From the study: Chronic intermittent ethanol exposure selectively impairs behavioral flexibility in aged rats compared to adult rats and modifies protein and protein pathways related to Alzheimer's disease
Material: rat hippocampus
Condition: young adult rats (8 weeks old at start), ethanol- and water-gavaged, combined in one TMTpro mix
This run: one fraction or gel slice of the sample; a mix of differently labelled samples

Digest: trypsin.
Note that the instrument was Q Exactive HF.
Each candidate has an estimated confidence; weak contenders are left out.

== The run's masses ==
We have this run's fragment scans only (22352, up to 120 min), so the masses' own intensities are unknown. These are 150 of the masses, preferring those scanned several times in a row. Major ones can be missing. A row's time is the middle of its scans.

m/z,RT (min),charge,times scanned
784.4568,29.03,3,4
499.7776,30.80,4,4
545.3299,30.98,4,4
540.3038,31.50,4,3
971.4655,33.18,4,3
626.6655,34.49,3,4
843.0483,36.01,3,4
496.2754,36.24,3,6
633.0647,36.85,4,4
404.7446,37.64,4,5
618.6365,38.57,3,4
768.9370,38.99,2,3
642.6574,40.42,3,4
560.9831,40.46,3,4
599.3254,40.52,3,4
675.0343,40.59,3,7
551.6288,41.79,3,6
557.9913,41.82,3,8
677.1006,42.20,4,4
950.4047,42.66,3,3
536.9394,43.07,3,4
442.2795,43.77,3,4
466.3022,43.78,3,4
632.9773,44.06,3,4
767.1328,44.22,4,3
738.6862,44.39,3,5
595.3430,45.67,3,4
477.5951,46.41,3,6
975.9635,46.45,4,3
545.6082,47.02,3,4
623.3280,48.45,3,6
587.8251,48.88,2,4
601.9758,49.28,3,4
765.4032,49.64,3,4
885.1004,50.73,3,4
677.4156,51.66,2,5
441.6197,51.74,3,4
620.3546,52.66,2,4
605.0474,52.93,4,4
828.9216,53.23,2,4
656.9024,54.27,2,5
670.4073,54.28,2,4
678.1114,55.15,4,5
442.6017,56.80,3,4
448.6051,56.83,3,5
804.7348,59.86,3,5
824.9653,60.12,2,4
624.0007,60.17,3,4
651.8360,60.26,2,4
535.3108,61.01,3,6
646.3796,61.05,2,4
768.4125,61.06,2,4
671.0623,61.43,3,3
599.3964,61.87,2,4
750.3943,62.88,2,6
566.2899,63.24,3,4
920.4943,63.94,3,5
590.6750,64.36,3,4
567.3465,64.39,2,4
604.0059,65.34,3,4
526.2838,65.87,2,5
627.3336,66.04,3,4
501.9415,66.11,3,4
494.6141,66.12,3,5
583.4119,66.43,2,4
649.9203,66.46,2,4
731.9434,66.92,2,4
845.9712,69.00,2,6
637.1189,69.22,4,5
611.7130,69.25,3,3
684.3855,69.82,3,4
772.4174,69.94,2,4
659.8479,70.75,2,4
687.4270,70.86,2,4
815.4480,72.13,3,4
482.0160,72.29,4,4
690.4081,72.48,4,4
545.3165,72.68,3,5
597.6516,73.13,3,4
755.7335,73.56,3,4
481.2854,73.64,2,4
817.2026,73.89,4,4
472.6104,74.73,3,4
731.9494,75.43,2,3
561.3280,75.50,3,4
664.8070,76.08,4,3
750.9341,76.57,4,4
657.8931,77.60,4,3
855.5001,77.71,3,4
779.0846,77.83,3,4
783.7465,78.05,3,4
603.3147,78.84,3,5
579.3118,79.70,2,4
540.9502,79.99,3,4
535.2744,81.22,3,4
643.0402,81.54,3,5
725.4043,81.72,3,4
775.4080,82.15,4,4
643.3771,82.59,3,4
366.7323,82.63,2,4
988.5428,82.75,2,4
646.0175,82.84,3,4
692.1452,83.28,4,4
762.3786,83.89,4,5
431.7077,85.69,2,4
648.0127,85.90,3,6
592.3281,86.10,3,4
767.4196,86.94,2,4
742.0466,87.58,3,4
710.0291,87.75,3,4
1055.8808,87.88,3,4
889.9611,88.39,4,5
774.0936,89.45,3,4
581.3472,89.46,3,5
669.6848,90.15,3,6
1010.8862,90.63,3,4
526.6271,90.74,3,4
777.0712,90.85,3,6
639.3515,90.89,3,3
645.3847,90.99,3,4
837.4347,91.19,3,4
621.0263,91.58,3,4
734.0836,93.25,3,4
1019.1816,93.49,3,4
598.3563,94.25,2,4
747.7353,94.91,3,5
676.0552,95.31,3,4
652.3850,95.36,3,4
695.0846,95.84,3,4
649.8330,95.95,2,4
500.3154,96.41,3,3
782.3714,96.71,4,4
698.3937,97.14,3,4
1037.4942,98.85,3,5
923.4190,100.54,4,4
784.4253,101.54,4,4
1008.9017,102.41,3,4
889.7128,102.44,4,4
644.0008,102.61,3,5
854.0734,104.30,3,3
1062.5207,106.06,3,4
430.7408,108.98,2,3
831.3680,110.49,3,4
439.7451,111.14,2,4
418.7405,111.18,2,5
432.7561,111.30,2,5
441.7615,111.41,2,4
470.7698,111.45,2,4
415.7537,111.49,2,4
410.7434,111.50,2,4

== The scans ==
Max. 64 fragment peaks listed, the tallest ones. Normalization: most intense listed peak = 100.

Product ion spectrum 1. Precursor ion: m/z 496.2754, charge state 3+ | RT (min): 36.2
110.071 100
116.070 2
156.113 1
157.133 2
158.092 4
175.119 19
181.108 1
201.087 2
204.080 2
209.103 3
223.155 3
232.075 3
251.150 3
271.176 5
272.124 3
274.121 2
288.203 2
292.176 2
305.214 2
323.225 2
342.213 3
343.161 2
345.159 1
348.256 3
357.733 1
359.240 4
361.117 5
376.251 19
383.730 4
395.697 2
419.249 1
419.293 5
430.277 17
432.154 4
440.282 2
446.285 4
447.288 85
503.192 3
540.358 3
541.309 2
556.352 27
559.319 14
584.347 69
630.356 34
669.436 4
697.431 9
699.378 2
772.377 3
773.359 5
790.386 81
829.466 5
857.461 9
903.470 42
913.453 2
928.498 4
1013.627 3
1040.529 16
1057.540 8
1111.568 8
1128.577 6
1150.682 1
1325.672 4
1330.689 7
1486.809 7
Ions assigned:
* 110.071 = Imm-H
* 158.092 = y1-NH3
* 175.119 = y1
* 181.108 = int(AH-CO)
* 201.087 = int(AE)
* 204.080 = int(C[Carbamidomethyl]A-CO)
* 209.103 = int(AH)
* 223.155 = int(HL-CO)
* 232.075 = int(C[Carbamidomethyl]A)
* 251.150 = int(HL)
* 271.176 = y2-NH3
* 272.124 = int(AEA)
* 274.121 = int(LC[Carbamidomethyl])
* 288.203 = y2
* 305.214 = intact tag
* 342.213 = y3-NH3
* 343.161 = int(AEAA)
* 345.159 = int(LC[Carbamidomethyl]A)
* 348.256 = a1
* 359.240 = y3
* 361.117 = int(C[Carbamidomethyl]AE)
* 376.251 = b1
* 395.697 = y7++
* 419.293 = a2
* 430.277 = y4
* 432.154 = int(C[Carbamidomethyl]AEA)
* 447.288 = b2
* 541.309 = y5-H2O
* 556.352 = a3
* 559.319 = y5
* 584.347 = b3
* 630.356 = y6
* 669.436 = a4
* 697.431 = b4
* 772.377 = y7-H2O
* 773.359 = y7-NH3
* 790.386 = y7
* 829.466 = a5
* 857.461 = b5
* 903.470 = y8
* 928.498 = b6
* 1040.529 = y9
* 1057.540 = b7
* 1111.568 = y10
* 1128.577 = b8
* 1486.809 = prec
Assignment: [TMTpro]-AAHLC[Carbamidomethyl]AEAALR (prob. 0.99)

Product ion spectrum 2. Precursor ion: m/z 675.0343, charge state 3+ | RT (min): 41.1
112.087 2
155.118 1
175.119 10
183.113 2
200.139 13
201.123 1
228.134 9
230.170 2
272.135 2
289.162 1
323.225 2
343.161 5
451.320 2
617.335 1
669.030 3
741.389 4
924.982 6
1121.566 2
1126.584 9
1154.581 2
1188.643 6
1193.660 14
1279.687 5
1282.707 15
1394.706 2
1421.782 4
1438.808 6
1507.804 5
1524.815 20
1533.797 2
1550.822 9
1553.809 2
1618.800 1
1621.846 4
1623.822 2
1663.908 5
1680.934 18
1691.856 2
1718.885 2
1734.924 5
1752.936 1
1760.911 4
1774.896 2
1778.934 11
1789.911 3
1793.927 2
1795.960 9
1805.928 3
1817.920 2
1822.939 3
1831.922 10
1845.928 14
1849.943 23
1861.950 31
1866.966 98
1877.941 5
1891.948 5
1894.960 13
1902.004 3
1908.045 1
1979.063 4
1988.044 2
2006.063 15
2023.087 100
Ions assigned:
* 112.087 = Imm-R-NH3
* 175.119 = y1
* 272.135 = y2-NH3
* 289.162 = y2
* 617.335 = y5
* 669.030 = prec-H2O+++
* 924.982 = b13++
* 1507.804 = b10
* 1621.846 = b11
* 1734.924 = b12
* 2023.087 = prec
Assignment: [TMTpro]-NLDIERPTYTNLNR (prob. 0.90)

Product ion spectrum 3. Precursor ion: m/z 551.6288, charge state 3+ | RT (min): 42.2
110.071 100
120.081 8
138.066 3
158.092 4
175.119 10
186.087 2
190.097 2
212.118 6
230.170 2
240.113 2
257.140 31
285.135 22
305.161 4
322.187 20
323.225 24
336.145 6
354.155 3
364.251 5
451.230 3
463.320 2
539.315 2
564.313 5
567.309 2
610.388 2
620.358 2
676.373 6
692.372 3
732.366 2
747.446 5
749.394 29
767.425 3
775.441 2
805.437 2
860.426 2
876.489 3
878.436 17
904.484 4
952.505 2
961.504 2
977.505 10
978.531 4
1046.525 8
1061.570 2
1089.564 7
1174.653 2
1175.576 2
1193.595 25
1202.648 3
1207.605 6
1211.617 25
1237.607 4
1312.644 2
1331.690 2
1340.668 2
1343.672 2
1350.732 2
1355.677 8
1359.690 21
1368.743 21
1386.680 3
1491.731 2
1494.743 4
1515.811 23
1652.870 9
Ions assigned:
* 110.071 = Imm-H
* 120.081 = Imm-F
* 158.092 = y1-NH3
* 175.119 = y1
* 186.087 = int(GQ)
* 305.161 = y2-NH3
* 322.187 = y2
* 451.230 = y3
* 564.313 = y4
* 676.373 = b3
* 692.372 = y5
* 732.366 = y6-NH3
* 747.446 = a4
* 749.394 = y6
* 775.441 = b4
* 860.426 = y7-H2O
* 876.489 = a5
* 878.436 = y7
* 904.484 = b5
* 961.504 = b6
* 977.505 = y8
* 1046.525 = y9-H2O
* 1061.570 = a7
* 1089.564 = b7
* 1174.653 = a8
* 1193.595 = y10-H2O
* 1202.648 = b8
* 1331.690 = b9
* 1652.870 = prec
Assignment: [TMTpro]-HFSVEGQLEFR (prob. 0.99)

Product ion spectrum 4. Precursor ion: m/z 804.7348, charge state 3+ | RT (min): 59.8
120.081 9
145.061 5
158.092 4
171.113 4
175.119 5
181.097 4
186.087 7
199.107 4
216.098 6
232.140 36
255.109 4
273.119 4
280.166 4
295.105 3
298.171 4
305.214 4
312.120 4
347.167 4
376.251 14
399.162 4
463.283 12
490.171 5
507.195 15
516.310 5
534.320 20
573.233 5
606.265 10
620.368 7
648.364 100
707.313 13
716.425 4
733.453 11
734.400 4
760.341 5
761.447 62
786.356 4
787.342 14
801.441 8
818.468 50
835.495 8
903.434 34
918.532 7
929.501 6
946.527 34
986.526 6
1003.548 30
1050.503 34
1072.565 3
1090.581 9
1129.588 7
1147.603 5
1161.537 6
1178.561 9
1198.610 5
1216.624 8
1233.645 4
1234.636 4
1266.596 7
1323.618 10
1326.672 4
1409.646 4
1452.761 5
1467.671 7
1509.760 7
Ions assigned:
* 120.081 = Imm-F
* 145.061 = int(GS)
* 158.092 = y1-NH3
* 171.113 = int(LG)
* 175.119 = y1
* 181.097 = int(PT-H2O)
* 186.087 = int(AN)
* 199.107 = int(PT)
* 216.098 = int(SQ)
* 232.140 = y2
* 255.109 = int(SAN-H2O)
* 273.119 = int(SAN)
* 305.214 = intact tag
* 347.167 = y3
* 376.251 = b1
* 463.283 = b2
* 490.171 = y4-NH3
* 507.195 = y4
* 516.310 = b3-H2O
* 534.320 = b3
* 573.233 = int(PTVC[Carbamidomethyl]N[Deamidated])
* 606.265 = y5
* 620.368 = a4
* 648.364 = b4
* 707.313 = y6
* 733.453 = a5
* 761.447 = b5
* 786.356 = y7-H2O
* 787.342 = y7-NH3
* 801.441 = b6-NH3
* 818.468 = b6
* 903.434 = y8
* 918.532 = a7
* 929.501 = b7-NH3
* 946.527 = b7
* 986.526 = b8-NH3
* 1003.548 = b8
* 1050.503 = y9
* 1072.565 = b9-H2O
* 1090.581 = b9
* 1129.588 = b10-H2O
* 1147.603 = b10
* 1161.537 = y10-NH3
* 1178.561 = y10
* 1216.624 = b11-H2O
* 1234.636 = b11
* 1409.646 = y13
* 1509.760 = b13
Assignment: [TMTpro]-ASANLGQGSGSQFVPTVC[Carbamidomethyl]N[Deamidated]GR (prob. 0.99)

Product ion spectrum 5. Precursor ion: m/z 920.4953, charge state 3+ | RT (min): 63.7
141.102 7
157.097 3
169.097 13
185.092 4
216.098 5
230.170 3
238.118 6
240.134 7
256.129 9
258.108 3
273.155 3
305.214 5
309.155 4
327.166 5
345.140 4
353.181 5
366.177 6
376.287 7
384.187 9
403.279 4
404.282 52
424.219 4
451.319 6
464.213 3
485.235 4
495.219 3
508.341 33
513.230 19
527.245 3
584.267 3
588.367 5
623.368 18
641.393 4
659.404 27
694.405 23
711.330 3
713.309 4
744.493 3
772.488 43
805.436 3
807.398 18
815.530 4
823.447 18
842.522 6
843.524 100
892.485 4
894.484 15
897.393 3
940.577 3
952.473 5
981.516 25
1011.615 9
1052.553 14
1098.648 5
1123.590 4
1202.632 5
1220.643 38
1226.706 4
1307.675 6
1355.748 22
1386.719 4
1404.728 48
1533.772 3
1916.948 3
Ions assigned:
* 141.102 = int(AP-CO)
* 157.097 = int(PS-CO)
* 169.097 = int(AP)
* 185.092 = int(PS)
* 216.098 = int(SQ)
* 238.118 = int(PSA-H2O)
* 240.134 = int(APA)
* 256.129 = int(PSA)
* 258.108 = int(QE)
* 305.214 = intact tag
* 327.166 = int(APAS)
* 345.140 = int(SQE)
* 353.181 = int(PSPA)
* 376.287 = a1
* 384.187 = int(PASQ)
* 404.282 = b1
* 424.219 = int(PSPAA)
* 451.319 = y1
* 508.341 = y2
* 513.230 = int(PASQE)
* 527.245 = int(PAASAE)
* 588.367 = b3
* 623.368 = y3
* 641.393 = b4-H2O
* 659.404 = b4
* 694.405 = y4
* 744.493 = a5
* 772.488 = b5
* 805.436 = y5-H2O
* 815.530 = a6
* 823.447 = y5
* 843.524 = b6
* 894.484 = y6
* 940.577 = b7
* 981.516 = y7
* 1011.615 = b8
* 1052.553 = y8
* 1098.648 = b9
* 1123.590 = y9
* 1202.632 = y10-H2O
* 1220.643 = y10
* 1226.706 = b10
* 1307.675 = y11
* 1355.748 = b11
* 1386.719 = y12-H2O
* 1404.728 = y12
* 1533.772 = y13
* 1916.948 = y17
Assignment: [TMTpro]-VPSALAPASQEPSPAASAEADGK[TMTpro] (prob. 0.99)

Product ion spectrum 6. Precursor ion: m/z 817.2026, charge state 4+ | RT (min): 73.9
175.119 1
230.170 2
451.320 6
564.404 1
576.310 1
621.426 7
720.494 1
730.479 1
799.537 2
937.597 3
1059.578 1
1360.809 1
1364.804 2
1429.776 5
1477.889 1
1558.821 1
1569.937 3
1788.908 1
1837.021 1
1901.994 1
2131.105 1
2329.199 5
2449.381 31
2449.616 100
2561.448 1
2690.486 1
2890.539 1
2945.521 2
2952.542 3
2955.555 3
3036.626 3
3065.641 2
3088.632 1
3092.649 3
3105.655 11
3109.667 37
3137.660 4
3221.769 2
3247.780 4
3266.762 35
Ions assigned:
* 175.119 = y1
* 576.310 = y6
* 937.597 = b3
* 1059.578 = y10
* 1364.804 = b7
* 1429.776 = y13
* 1477.889 = b8
* 1558.821 = y14
* 1788.908 = y16
* 1837.021 = b11
* 1901.994 = y17
* 2131.105 = y19
* 2329.199 = y21
* 2561.448 = b17
* 2690.486 = b18
* 2890.539 = y23
Assignment: [TMTpro]-AK[TMTpro]EPTTQITEEVRDQLLEASAATR (prob. 0.90)

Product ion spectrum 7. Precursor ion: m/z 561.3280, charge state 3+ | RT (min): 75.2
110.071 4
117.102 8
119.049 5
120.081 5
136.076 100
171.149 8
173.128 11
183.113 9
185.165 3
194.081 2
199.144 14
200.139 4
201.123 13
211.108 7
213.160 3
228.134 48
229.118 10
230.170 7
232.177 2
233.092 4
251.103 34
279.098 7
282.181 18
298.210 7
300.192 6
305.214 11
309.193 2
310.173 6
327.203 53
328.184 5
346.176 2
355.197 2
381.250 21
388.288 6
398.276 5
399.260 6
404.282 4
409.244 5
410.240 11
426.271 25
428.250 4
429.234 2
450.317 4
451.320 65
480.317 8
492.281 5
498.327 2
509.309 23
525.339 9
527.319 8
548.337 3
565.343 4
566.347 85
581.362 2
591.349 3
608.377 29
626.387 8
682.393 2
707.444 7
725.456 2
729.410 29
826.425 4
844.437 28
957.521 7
Ions assigned:
* 136.076 = Imm-Y
* 171.149 = int(VV-CO)
* 173.128 = int(VT-CO)
* 183.113 = int(VT-H2O)
* 185.165 = int(VL-CO)
* 199.144 = int(VV)
* 200.139 = a2
* 201.123 = int(VT)
* 211.108 = b2-NH3
* 213.160 = int(VL)
* 228.134 = b2
* 229.118 = int(LD)
* 251.103 = int(DY-CO)
* 279.098 = int(DY)
* 282.181 = int(VVT-H2O)
* 298.210 = int(VVV)
* 300.192 = int(VVT)
* 305.214 = intact tag
* 309.193 = b3-H2O
* 310.173 = b3-NH3
* 327.203 = b3
* 328.184 = int(VLD)
* 398.276 = a4
* 399.260 = int(VVVT)
* 409.244 = b4-NH3
* 426.271 = b4
* 429.234 = int(TVLD)
* 451.320 = y1
* 525.339 = b5
* 548.337 = y2-H2O
* 566.347 = y2
* 608.377 = b6-H2O
* 626.387 = b6
* 707.444 = b7-H2O
* 725.456 = b7
* 729.410 = y3
* 826.425 = y4-H2O
* 844.437 = y4
* 957.521 = y5
Assignment: VQVVVTVLDYDK[TMTpro] (prob. 0.99)

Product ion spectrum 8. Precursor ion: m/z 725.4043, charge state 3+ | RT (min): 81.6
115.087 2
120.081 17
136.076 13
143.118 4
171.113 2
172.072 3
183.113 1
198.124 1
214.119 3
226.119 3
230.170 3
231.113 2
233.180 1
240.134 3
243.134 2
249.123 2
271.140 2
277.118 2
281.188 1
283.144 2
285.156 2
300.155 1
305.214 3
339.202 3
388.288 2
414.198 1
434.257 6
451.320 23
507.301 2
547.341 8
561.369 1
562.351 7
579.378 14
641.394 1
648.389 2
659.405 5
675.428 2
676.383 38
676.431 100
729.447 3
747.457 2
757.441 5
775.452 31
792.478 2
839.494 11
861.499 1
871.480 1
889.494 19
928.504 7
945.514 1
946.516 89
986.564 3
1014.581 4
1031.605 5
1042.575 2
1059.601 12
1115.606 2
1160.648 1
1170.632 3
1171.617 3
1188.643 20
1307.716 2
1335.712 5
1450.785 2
Ions assigned:
* 120.081 = Imm-F
* 136.076 = Imm-Y
* 143.118 = int(GI-CO)
* 171.113 = int(GI)
* 172.072 = int(NG)
* 198.124 = int(PQ-CO)
* 214.119 = int(VN)
* 226.119 = int(PQ)
* 243.134 = int(LE)
* 249.123 = int(EF-CO)
* 271.140 = int(VNG)
* 277.118 = int(EF)
* 285.156 = int(NGI)
* 300.155 = int(GIE)
* 305.214 = intact tag
* 414.198 = int(NGIE)
* 434.257 = b1
* 451.320 = y1
* 547.341 = b2
* 561.369 = y2-H2O
* 562.351 = y2-NH3
* 579.378 = y2
* 648.389 = a3
* 659.405 = y3-NH3
* 676.383 = b3
* 676.431 = y3
* 747.457 = a4
* 757.441 = b4-H2O
* 775.452 = b4
* 839.494 = y4
* 861.499 = a5
* 871.480 = b5-H2O
* 889.494 = b5
* 928.504 = b6-H2O
* 946.516 = b6
* 986.564 = y5
* 1031.605 = a7
* 1042.575 = b7-NH3
* 1059.601 = b7
* 1115.606 = y6
* 1160.648 = a8
* 1170.632 = b8-H2O
* 1171.617 = b8-NH3
* 1188.643 = b8
* 1307.716 = a9
* 1335.712 = b9
Assignment: [TMTpro]-ELEVNGIEFYPQK[TMTpro] (prob. 0.99)

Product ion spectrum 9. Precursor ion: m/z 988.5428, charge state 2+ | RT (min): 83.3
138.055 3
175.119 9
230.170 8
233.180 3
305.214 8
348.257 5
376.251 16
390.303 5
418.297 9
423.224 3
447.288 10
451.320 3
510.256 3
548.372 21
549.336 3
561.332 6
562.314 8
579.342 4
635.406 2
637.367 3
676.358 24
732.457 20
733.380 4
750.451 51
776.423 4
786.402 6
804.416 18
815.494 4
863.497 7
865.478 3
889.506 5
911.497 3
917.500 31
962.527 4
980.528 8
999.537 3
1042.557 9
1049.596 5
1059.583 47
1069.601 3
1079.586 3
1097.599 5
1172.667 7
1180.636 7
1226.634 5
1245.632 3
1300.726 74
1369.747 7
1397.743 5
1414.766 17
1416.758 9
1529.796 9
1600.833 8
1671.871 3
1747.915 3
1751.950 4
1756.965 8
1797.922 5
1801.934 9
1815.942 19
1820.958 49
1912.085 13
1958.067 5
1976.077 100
Ions assigned:
* 305.214 = intact tag
* 390.303 = a1
* 418.297 = b1
* 451.320 = y1
* 548.372 = y2
* 549.336 = b2
* 635.406 = y3
* 732.457 = y4
* 815.494 = y5-CH4SO
* 911.497 = b5
* 980.528 = b6-H2O
* 1069.601 = a7
* 1079.586 = b7-H2O
* 1097.599 = b7
* 1180.636 = b8-CH4SO
* 1226.634 = b8-H2O
* 1976.077 = prec
Assignment: [TMTpro]-IMNTFSVM[Oxidation]PSPK[TMTpro] (prob. 0.90)
Probable co-eluting peptide: [TMTpro]-AANNGALPPDLSYIVR (2+), giving y1 175.119, b2 447.288, b3 561.332, y5 637.367, y6 750.451, y7 865.478, y8 962.527, y9 1059.583, y10 1172.667, y12 1300.726, y13 1414.766

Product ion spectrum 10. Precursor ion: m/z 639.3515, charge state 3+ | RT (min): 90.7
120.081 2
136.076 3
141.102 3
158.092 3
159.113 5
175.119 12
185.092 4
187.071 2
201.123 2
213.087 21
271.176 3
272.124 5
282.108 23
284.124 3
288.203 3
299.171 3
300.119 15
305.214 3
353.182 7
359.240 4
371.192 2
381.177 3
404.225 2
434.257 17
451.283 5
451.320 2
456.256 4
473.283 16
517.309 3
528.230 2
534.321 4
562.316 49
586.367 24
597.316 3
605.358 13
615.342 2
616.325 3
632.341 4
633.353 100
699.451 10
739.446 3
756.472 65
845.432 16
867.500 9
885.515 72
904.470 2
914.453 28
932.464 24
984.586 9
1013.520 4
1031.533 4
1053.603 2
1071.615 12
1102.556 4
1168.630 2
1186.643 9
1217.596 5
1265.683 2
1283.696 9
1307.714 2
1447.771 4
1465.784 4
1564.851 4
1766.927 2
Ions assigned:
* 158.092 = y1-NH3
* 175.119 = y1
* 185.092 = int(PD-CO)
* 187.071 = int(EG)
* 213.087 = int(PD)
* 271.176 = y2-NH3
* 282.108 = int(PDS-H2O)
* 284.124 = int(APD)
* 288.203 = y2
* 299.171 = int(LNA)
* 300.119 = int(PDS)
* 305.214 = intact tag
* 359.240 = y3
* 434.257 = b1
* 456.256 = y4-NH3
* 473.283 = y4
* 528.230 = int(PDSVE)
* 534.321 = a2
* 562.316 = b2
* 586.367 = y5
* 605.358 = a3
* 615.342 = b3-H2O
* 616.325 = b3-NH3
* 633.353 = b3
* 699.451 = y6
* 739.446 = y7-NH3
* 756.472 = y7
* 845.432 = b5
* 867.500 = y8-H2O
* 885.515 = y8
* 904.470 = a6
* 914.453 = b6-H2O
* 932.464 = b6
* 984.586 = y9
* 1013.520 = b7-H2O
* 1031.533 = b7
* 1053.603 = y10-H2O
* 1071.615 = y10
* 1168.630 = y11-H2O
* 1186.643 = y11
* 1217.596 = b9
* 1265.683 = y12-H2O
* 1283.696 = y12
Assignment: [TMTpro]-EQAPDSVEGLLNALR (prob. 0.99)

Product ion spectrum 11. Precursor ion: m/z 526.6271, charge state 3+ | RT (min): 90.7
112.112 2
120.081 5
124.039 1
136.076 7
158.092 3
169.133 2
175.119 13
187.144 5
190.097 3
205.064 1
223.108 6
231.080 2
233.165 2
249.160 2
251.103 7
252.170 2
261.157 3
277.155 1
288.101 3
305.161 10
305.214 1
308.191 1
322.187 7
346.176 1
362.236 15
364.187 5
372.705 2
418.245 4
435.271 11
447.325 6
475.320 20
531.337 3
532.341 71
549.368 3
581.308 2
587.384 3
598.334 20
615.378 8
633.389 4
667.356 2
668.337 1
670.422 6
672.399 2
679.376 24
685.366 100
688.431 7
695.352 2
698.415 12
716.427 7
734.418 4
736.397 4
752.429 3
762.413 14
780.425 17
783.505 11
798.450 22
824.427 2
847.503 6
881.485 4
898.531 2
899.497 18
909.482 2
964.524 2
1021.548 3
Ions assigned:
* 120.081 = Imm-F
* 136.076 = Imm-Y
* 158.092 = y1-NH3
* 175.119 = y1
* 205.064 = int(GM[Oxidation])
* 223.108 = int(SY-CO)
* 233.165 = int(LF-CO)
* 249.160 = int(YL-CO)
* 251.103 = int(SY)
* 261.157 = int(LF)
* 277.155 = int(YL)
* 305.161 = y2-NH3
* 305.214 = intact tag
* 322.187 = y2
* 346.176 = int(LSY-H2O)
* 362.236 = b1
* 364.187 = int(LSY)
* 418.245 = y3-NH3
* 435.271 = y3
* 447.325 = a2
* 475.320 = b2
* 532.341 = b3
* 581.308 = y4-NH3
* 598.334 = y4
* 615.378 = b4-CH4SO
* 667.356 = y5-H2O
* 668.337 = y5-NH3
* 679.376 = b4
* 685.366 = y5
* 716.427 = b5-CH4SO
* 752.429 = a5
* 762.413 = b5-H2O
* 780.425 = b5
* 798.450 = y6
* 881.485 = y7-H2O
* 899.497 = y7
Assignment: [TMTpro]-GLGM[Oxidation]TLSYLFR (prob. 0.99)

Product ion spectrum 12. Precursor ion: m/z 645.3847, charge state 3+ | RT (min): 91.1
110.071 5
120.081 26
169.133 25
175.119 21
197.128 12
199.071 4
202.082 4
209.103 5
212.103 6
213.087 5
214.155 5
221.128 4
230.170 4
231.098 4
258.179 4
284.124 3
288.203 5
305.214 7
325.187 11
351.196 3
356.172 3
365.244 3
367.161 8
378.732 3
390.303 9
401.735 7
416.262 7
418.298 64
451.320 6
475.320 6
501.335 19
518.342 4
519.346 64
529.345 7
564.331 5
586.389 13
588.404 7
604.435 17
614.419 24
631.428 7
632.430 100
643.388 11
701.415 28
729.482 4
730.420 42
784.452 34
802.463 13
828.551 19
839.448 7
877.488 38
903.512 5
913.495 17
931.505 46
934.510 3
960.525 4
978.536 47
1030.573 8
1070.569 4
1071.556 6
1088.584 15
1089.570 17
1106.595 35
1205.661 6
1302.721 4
Ions assigned:
* 120.081 = Imm-F
* 169.133 = int(PV-CO)
* 175.119 = y1
* 197.128 = int(PV)
* 202.082 = int(SN)
* 288.203 = y2
* 305.214 = intact tag
* 325.187 = int(PVQ)
* 390.303 = a1
* 416.262 = y3
* 418.298 = b1
* 501.335 = b2-H2O
* 519.346 = b2
* 529.345 = y4
* 604.435 = a3
* 614.419 = b3-H2O
* 632.430 = b3
* 643.388 = y5
* 729.482 = b4
* 730.420 = y6
* 828.551 = b5
* 877.488 = y7
* 960.525 = y8-H2O
* 978.536 = y8
* 1088.584 = y9-H2O
* 1089.570 = y9-NH3
* 1106.595 = y9
* 1205.661 = y10
* 1302.721 = y11
Assignment: [TMTpro]-ITIPVQTFSNLQIR (prob. 0.99)

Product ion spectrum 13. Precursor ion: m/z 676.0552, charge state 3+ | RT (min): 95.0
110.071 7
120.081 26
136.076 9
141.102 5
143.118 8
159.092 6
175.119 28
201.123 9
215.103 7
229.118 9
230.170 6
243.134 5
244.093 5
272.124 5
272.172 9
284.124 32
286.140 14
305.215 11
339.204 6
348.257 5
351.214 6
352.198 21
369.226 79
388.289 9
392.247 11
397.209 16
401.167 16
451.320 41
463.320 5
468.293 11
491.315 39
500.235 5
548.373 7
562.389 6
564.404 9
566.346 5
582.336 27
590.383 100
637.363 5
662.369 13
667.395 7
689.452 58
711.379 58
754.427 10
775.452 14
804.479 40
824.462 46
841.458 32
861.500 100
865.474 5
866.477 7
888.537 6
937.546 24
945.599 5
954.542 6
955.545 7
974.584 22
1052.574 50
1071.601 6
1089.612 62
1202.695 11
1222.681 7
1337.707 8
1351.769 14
Ions assigned:
* 175.119 = y1
* 201.123 = int(ID-CO)
* 215.103 = int(VN[Deamidated])
* 229.118 = int(ID)
* 243.134 = int(LE)
* 244.093 = int(EN)
* 272.124 = int(VN[Deamidated]G)
* 272.172 = y2
* 286.140 = int(N[Deamidated]GI)
* 305.215 = intact tag
* 351.214 = y3-H2O
* 352.198 = y3-NH3
* 369.226 = y3
* 392.247 = b1
* 401.167 = int(N[Deamidated]GID)
* 463.320 = a2
* 468.293 = y4
* 491.315 = b2
* 562.389 = a3
* 582.336 = y5
* 590.383 = b3
* 689.452 = b4
* 711.379 = y6
* 804.479 = b5
* 824.462 = y7
* 861.500 = b6
* 937.546 = y8
* 974.584 = b7
* 1052.574 = y9
* 1071.601 = b8-H2O
* 1089.612 = b8
* 1202.695 = b9
* 1222.681 = y11
* 1337.707 = y12
Assignment: [TMTpro]-SVVVN[Deamidated]GIDLLENVPPR (prob. 0.99)

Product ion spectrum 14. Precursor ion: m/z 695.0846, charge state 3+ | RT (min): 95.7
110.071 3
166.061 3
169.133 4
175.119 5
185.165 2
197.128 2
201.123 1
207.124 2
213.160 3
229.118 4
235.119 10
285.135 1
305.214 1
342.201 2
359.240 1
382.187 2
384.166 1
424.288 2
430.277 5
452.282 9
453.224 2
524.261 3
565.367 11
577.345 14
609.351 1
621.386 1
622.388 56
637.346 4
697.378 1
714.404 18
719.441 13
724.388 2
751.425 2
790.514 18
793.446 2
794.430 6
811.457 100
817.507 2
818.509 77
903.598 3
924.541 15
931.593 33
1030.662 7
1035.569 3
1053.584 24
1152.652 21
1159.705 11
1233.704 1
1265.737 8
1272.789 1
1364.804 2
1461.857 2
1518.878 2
Ions assigned:
* 110.071 = Imm-H
* 169.133 = int(PV-CO)
* 175.119 = y1
* 185.165 = int(VI-CO)
* 197.128 = int(PV)
* 201.123 = int(VE-CO)
* 207.124 = int(PH-CO)
* 213.160 = int(VI)
* 229.118 = int(VE)
* 235.119 = int(PH)
* 285.135 = int(HF)
* 305.214 = intact tag
* 342.201 = int(IVE)
* 359.240 = y3
* 382.187 = int(PHF)
* 424.288 = a1
* 430.277 = y4
* 452.282 = b1
* 453.224 = int(PHFA)
* 524.261 = int(PHFAA)
* 565.367 = b2
* 577.345 = y5
* 622.388 = b3
* 637.346 = int(PHFAAL)
* 697.378 = y6-NH3
* 714.404 = y6
* 719.441 = b4
* 751.425 = y14-NH3++
* 790.514 = a5
* 794.430 = y7-NH3
* 811.457 = y7
* 818.509 = b5
* 903.598 = a6
* 924.541 = y8
* 931.593 = b6
* 1030.662 = b7
* 1035.569 = y9-H2O
* 1053.584 = y9
* 1152.652 = y10
* 1159.705 = b8
* 1265.737 = y11
* 1272.789 = b9
* 1364.804 = y12
* 1461.857 = y13
* 1518.878 = y14
Assignment: [TMTpro]-FLGPVIVEIPHFAALR (prob. 0.99)

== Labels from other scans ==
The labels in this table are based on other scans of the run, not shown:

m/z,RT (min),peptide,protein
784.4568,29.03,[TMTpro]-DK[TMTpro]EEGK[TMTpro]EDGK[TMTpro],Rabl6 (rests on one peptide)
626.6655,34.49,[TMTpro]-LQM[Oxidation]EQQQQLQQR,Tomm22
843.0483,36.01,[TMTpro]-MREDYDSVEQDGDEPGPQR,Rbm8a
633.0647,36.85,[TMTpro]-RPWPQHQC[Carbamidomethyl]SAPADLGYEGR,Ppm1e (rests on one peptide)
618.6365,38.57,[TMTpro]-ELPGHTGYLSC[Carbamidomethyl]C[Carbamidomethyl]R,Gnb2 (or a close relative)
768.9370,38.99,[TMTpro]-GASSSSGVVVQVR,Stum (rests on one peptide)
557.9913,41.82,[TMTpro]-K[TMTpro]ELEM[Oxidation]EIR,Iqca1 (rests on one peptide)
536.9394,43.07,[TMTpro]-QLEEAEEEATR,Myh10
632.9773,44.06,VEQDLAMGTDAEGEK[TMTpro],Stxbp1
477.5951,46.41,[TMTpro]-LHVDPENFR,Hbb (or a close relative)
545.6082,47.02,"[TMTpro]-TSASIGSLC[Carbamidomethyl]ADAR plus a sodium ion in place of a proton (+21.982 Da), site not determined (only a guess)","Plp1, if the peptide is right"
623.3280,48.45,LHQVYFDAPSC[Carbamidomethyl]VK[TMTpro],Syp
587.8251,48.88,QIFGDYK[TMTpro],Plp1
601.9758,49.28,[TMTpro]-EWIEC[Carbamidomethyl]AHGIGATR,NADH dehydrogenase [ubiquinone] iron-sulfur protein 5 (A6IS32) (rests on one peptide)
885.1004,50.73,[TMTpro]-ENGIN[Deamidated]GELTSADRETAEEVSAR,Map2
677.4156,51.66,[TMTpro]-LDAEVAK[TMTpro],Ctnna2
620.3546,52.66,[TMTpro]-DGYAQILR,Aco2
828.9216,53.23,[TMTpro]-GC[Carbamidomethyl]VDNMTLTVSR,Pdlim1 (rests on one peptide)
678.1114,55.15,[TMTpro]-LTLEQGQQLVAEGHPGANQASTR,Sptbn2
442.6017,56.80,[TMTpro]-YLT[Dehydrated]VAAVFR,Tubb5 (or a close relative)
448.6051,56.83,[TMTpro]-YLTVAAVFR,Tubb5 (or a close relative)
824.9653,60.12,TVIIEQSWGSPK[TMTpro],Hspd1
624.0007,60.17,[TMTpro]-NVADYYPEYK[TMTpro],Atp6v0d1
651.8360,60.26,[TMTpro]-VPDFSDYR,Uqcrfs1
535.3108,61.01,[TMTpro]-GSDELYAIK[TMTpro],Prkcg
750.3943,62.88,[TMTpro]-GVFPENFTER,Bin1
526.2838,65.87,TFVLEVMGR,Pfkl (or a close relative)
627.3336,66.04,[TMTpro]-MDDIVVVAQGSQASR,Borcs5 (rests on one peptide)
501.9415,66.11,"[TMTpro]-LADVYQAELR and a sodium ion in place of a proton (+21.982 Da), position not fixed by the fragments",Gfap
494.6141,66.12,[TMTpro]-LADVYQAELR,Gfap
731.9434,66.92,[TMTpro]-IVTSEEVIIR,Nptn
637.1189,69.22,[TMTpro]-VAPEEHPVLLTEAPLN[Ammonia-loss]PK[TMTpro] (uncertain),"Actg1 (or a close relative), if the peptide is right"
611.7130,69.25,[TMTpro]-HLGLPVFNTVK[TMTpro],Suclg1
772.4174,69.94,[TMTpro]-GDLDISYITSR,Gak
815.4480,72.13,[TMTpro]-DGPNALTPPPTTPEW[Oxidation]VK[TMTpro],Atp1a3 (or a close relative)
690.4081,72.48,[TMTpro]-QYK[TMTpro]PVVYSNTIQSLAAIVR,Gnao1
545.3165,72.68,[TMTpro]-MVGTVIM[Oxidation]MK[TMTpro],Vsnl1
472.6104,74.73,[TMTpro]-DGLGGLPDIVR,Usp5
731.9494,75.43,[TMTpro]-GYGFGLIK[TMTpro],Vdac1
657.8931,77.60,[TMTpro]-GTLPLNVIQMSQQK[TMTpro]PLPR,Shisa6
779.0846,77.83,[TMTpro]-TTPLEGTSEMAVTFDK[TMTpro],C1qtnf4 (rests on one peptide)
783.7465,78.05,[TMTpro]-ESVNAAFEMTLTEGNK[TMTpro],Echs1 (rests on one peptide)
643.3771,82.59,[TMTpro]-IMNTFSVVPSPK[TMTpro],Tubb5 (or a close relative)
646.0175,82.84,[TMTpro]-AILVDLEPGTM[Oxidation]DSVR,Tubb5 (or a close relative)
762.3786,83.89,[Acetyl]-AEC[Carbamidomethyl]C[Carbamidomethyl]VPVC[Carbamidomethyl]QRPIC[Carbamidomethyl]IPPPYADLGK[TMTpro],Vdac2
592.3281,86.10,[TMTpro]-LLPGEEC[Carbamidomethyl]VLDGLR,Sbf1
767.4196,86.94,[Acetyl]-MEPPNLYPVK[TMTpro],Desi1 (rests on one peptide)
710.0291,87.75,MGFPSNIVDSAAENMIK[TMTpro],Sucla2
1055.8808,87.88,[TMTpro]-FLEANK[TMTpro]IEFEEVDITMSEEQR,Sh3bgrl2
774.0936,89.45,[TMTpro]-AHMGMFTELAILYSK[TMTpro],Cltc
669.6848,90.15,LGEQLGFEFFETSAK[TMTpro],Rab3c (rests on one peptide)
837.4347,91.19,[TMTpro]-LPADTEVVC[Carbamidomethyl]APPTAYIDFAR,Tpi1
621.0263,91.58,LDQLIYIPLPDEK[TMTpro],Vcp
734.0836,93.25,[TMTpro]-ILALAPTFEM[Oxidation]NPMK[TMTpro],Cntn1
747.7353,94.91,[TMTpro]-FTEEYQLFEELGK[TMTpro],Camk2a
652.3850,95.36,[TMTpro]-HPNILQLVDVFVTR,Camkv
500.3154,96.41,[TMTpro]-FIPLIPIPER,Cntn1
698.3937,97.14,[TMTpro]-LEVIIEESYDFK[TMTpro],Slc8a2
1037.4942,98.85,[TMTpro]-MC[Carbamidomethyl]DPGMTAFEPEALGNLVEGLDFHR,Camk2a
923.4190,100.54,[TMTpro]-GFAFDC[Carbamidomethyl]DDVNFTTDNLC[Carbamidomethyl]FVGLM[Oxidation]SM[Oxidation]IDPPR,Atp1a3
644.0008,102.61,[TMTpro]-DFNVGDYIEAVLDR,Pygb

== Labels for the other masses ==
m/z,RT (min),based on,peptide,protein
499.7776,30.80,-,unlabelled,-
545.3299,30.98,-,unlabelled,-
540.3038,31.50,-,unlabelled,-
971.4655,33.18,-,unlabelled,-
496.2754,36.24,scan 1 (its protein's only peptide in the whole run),[TMTpro]-AAHLC[Carbamidomethyl]AEAALR,Pa2g4 (rests on one peptide)
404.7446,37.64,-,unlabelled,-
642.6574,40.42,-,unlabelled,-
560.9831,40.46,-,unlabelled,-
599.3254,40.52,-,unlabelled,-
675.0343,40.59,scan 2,[TMTpro]-NLDIERPTYTNLNR,Tuba1a (or a close relative)
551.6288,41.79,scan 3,[TMTpro]-HFSVEGQLEFR,Hsp90aa1 (or a close relative)
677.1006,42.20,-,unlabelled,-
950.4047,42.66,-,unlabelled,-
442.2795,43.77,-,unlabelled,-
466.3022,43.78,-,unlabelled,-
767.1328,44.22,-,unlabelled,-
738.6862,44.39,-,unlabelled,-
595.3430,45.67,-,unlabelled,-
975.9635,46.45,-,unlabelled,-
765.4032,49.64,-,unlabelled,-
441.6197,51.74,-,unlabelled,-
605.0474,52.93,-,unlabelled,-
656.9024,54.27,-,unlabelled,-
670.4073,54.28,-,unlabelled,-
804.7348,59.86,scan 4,[TMTpro]-ASANLGQGSGSQFVPTVC[Carbamidomethyl]N[Deamidated]GR,Grm2
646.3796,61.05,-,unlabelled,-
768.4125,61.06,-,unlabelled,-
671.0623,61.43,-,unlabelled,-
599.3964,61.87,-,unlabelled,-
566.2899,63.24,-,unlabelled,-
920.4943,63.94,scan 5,[TMTpro]-VPSALAPASQEPSPAASAEADGK[TMTpro],Dnm1l
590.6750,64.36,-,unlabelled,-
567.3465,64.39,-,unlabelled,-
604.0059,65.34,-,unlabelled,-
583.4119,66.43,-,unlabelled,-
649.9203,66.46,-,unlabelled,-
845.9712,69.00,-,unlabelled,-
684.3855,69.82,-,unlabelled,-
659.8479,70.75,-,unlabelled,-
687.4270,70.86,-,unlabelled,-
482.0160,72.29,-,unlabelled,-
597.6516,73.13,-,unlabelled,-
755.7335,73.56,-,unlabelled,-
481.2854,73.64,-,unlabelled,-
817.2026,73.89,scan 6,[TMTpro]-AK[TMTpro]EPTTQITEEVRDQLLEASAATR,Itpr1
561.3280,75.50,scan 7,VQVVVTVLDYDK[TMTpro],Syt1 (or a close relative)
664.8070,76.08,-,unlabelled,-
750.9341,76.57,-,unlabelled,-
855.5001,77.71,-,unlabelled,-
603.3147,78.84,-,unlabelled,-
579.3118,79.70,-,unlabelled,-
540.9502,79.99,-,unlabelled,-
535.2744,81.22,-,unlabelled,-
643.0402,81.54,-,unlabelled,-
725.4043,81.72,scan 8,[TMTpro]-ELEVNGIEFYPQK[TMTpro],Septin3
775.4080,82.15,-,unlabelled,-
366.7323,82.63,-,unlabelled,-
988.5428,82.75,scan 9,[TMTpro]-IMNTFSVM[Oxidation]PSPK[TMTpro],Tubb2a (or a close relative)
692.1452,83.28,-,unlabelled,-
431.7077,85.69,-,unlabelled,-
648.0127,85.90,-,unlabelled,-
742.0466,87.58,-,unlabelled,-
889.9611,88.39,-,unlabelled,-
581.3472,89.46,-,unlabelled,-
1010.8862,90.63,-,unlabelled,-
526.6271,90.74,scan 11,[TMTpro]-GLGM[Oxidation]TLSYLFR,Ndufs8
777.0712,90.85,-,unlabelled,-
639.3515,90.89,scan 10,[TMTpro]-EQAPDSVEGLLNALR,Cyria
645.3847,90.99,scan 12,[TMTpro]-ITIPVQTFSNLQIR,Gfap
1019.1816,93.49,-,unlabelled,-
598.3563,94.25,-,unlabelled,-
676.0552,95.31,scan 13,[TMTpro]-SVVVN[Deamidated]GIDLLENVPPR,Coro2b
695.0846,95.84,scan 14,[TMTpro]-FLGPVIVEIPHFAALR,Ank2
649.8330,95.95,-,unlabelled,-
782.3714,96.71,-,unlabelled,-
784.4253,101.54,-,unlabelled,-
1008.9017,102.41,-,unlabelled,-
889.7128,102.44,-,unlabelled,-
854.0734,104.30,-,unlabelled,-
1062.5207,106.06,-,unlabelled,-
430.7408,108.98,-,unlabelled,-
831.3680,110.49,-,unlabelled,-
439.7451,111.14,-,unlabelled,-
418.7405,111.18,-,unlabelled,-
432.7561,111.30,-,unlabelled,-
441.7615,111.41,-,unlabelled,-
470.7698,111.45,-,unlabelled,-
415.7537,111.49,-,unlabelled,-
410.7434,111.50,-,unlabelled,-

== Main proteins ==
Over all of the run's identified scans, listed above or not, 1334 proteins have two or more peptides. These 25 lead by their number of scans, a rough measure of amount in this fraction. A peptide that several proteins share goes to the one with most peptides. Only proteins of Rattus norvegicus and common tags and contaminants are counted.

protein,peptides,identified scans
"Tubulin alpha-1A chain (Tuba1a, P68370) (or a close relative)",19,163
"Tubulin beta-5 chain (Tubb5, P69897)",24,95
"Spectrin alpha chain, non-erythrocytic 1 (Sptan1, P16086)",43,69
"Clathrin heavy chain 1 (Cltc, P11442)",26,51
"Actin, cytoplasmic 2 (Actg1, P63259) (or a close relative)",21,51
"Heat shock cognate 71 kDa protein (Hspa8, P63018)",14,46
"14-3-3 protein zeta/delta (Ywhaz, P63102)",8,42
"Fructose-bisphosphate aldolase A (Aldoa, P05065)",12,41
"Calcium/calmodulin-dependent protein kinase type II subunit alpha (Camk2a, P11275)",11,41
"Excitatory amino acid transporter 2 (Slc1a2, P31596)",11,40
"Glyceraldehyde-3-phosphate dehydrogenase (Gapdh, P04797)",8,39
"Neuroplastin (Nptn, P97546)",6,39
"Microtubule-associated protein 2 (Map2, P15146)",26,35
"Pyruvate kinase PKM (Pkm, P11980)",20,34
"Spectrin beta chain (Sptbn1, A6JQC5)",19,33
"Sodium/potassium-transporting ATPase subunit alpha-3 (Atp1a3, P06687)",17,32
"Contactin-1 (Cntn1, Q63198)",13,32
"Microtubule-associated protein 1A (Map1a, P34926)",21,31
"Hemoglobin subunit beta-1 (Hbb, P02091)",12,31
"Guanine nucleotide-binding protein G(I)/G(S)/G(T) subunit beta-1 (Gnb1, P54311)",5,30
"Microtubule-associated protein 1B (Map1b, P15205)",24,29
"Cytoplasmic dynein 1 heavy chain 1 (Dync1h1, P38650)",20,29
"Calcineurin subunit B type 1 (Ppp3r1, P63100)",5,27
"Syntaxin-binding protein 1 (Stxbp1, P61765)",16,26
"Spectrin beta chain, non-erythrocytic 2 (Sptbn2, Q9QWN8)",17,25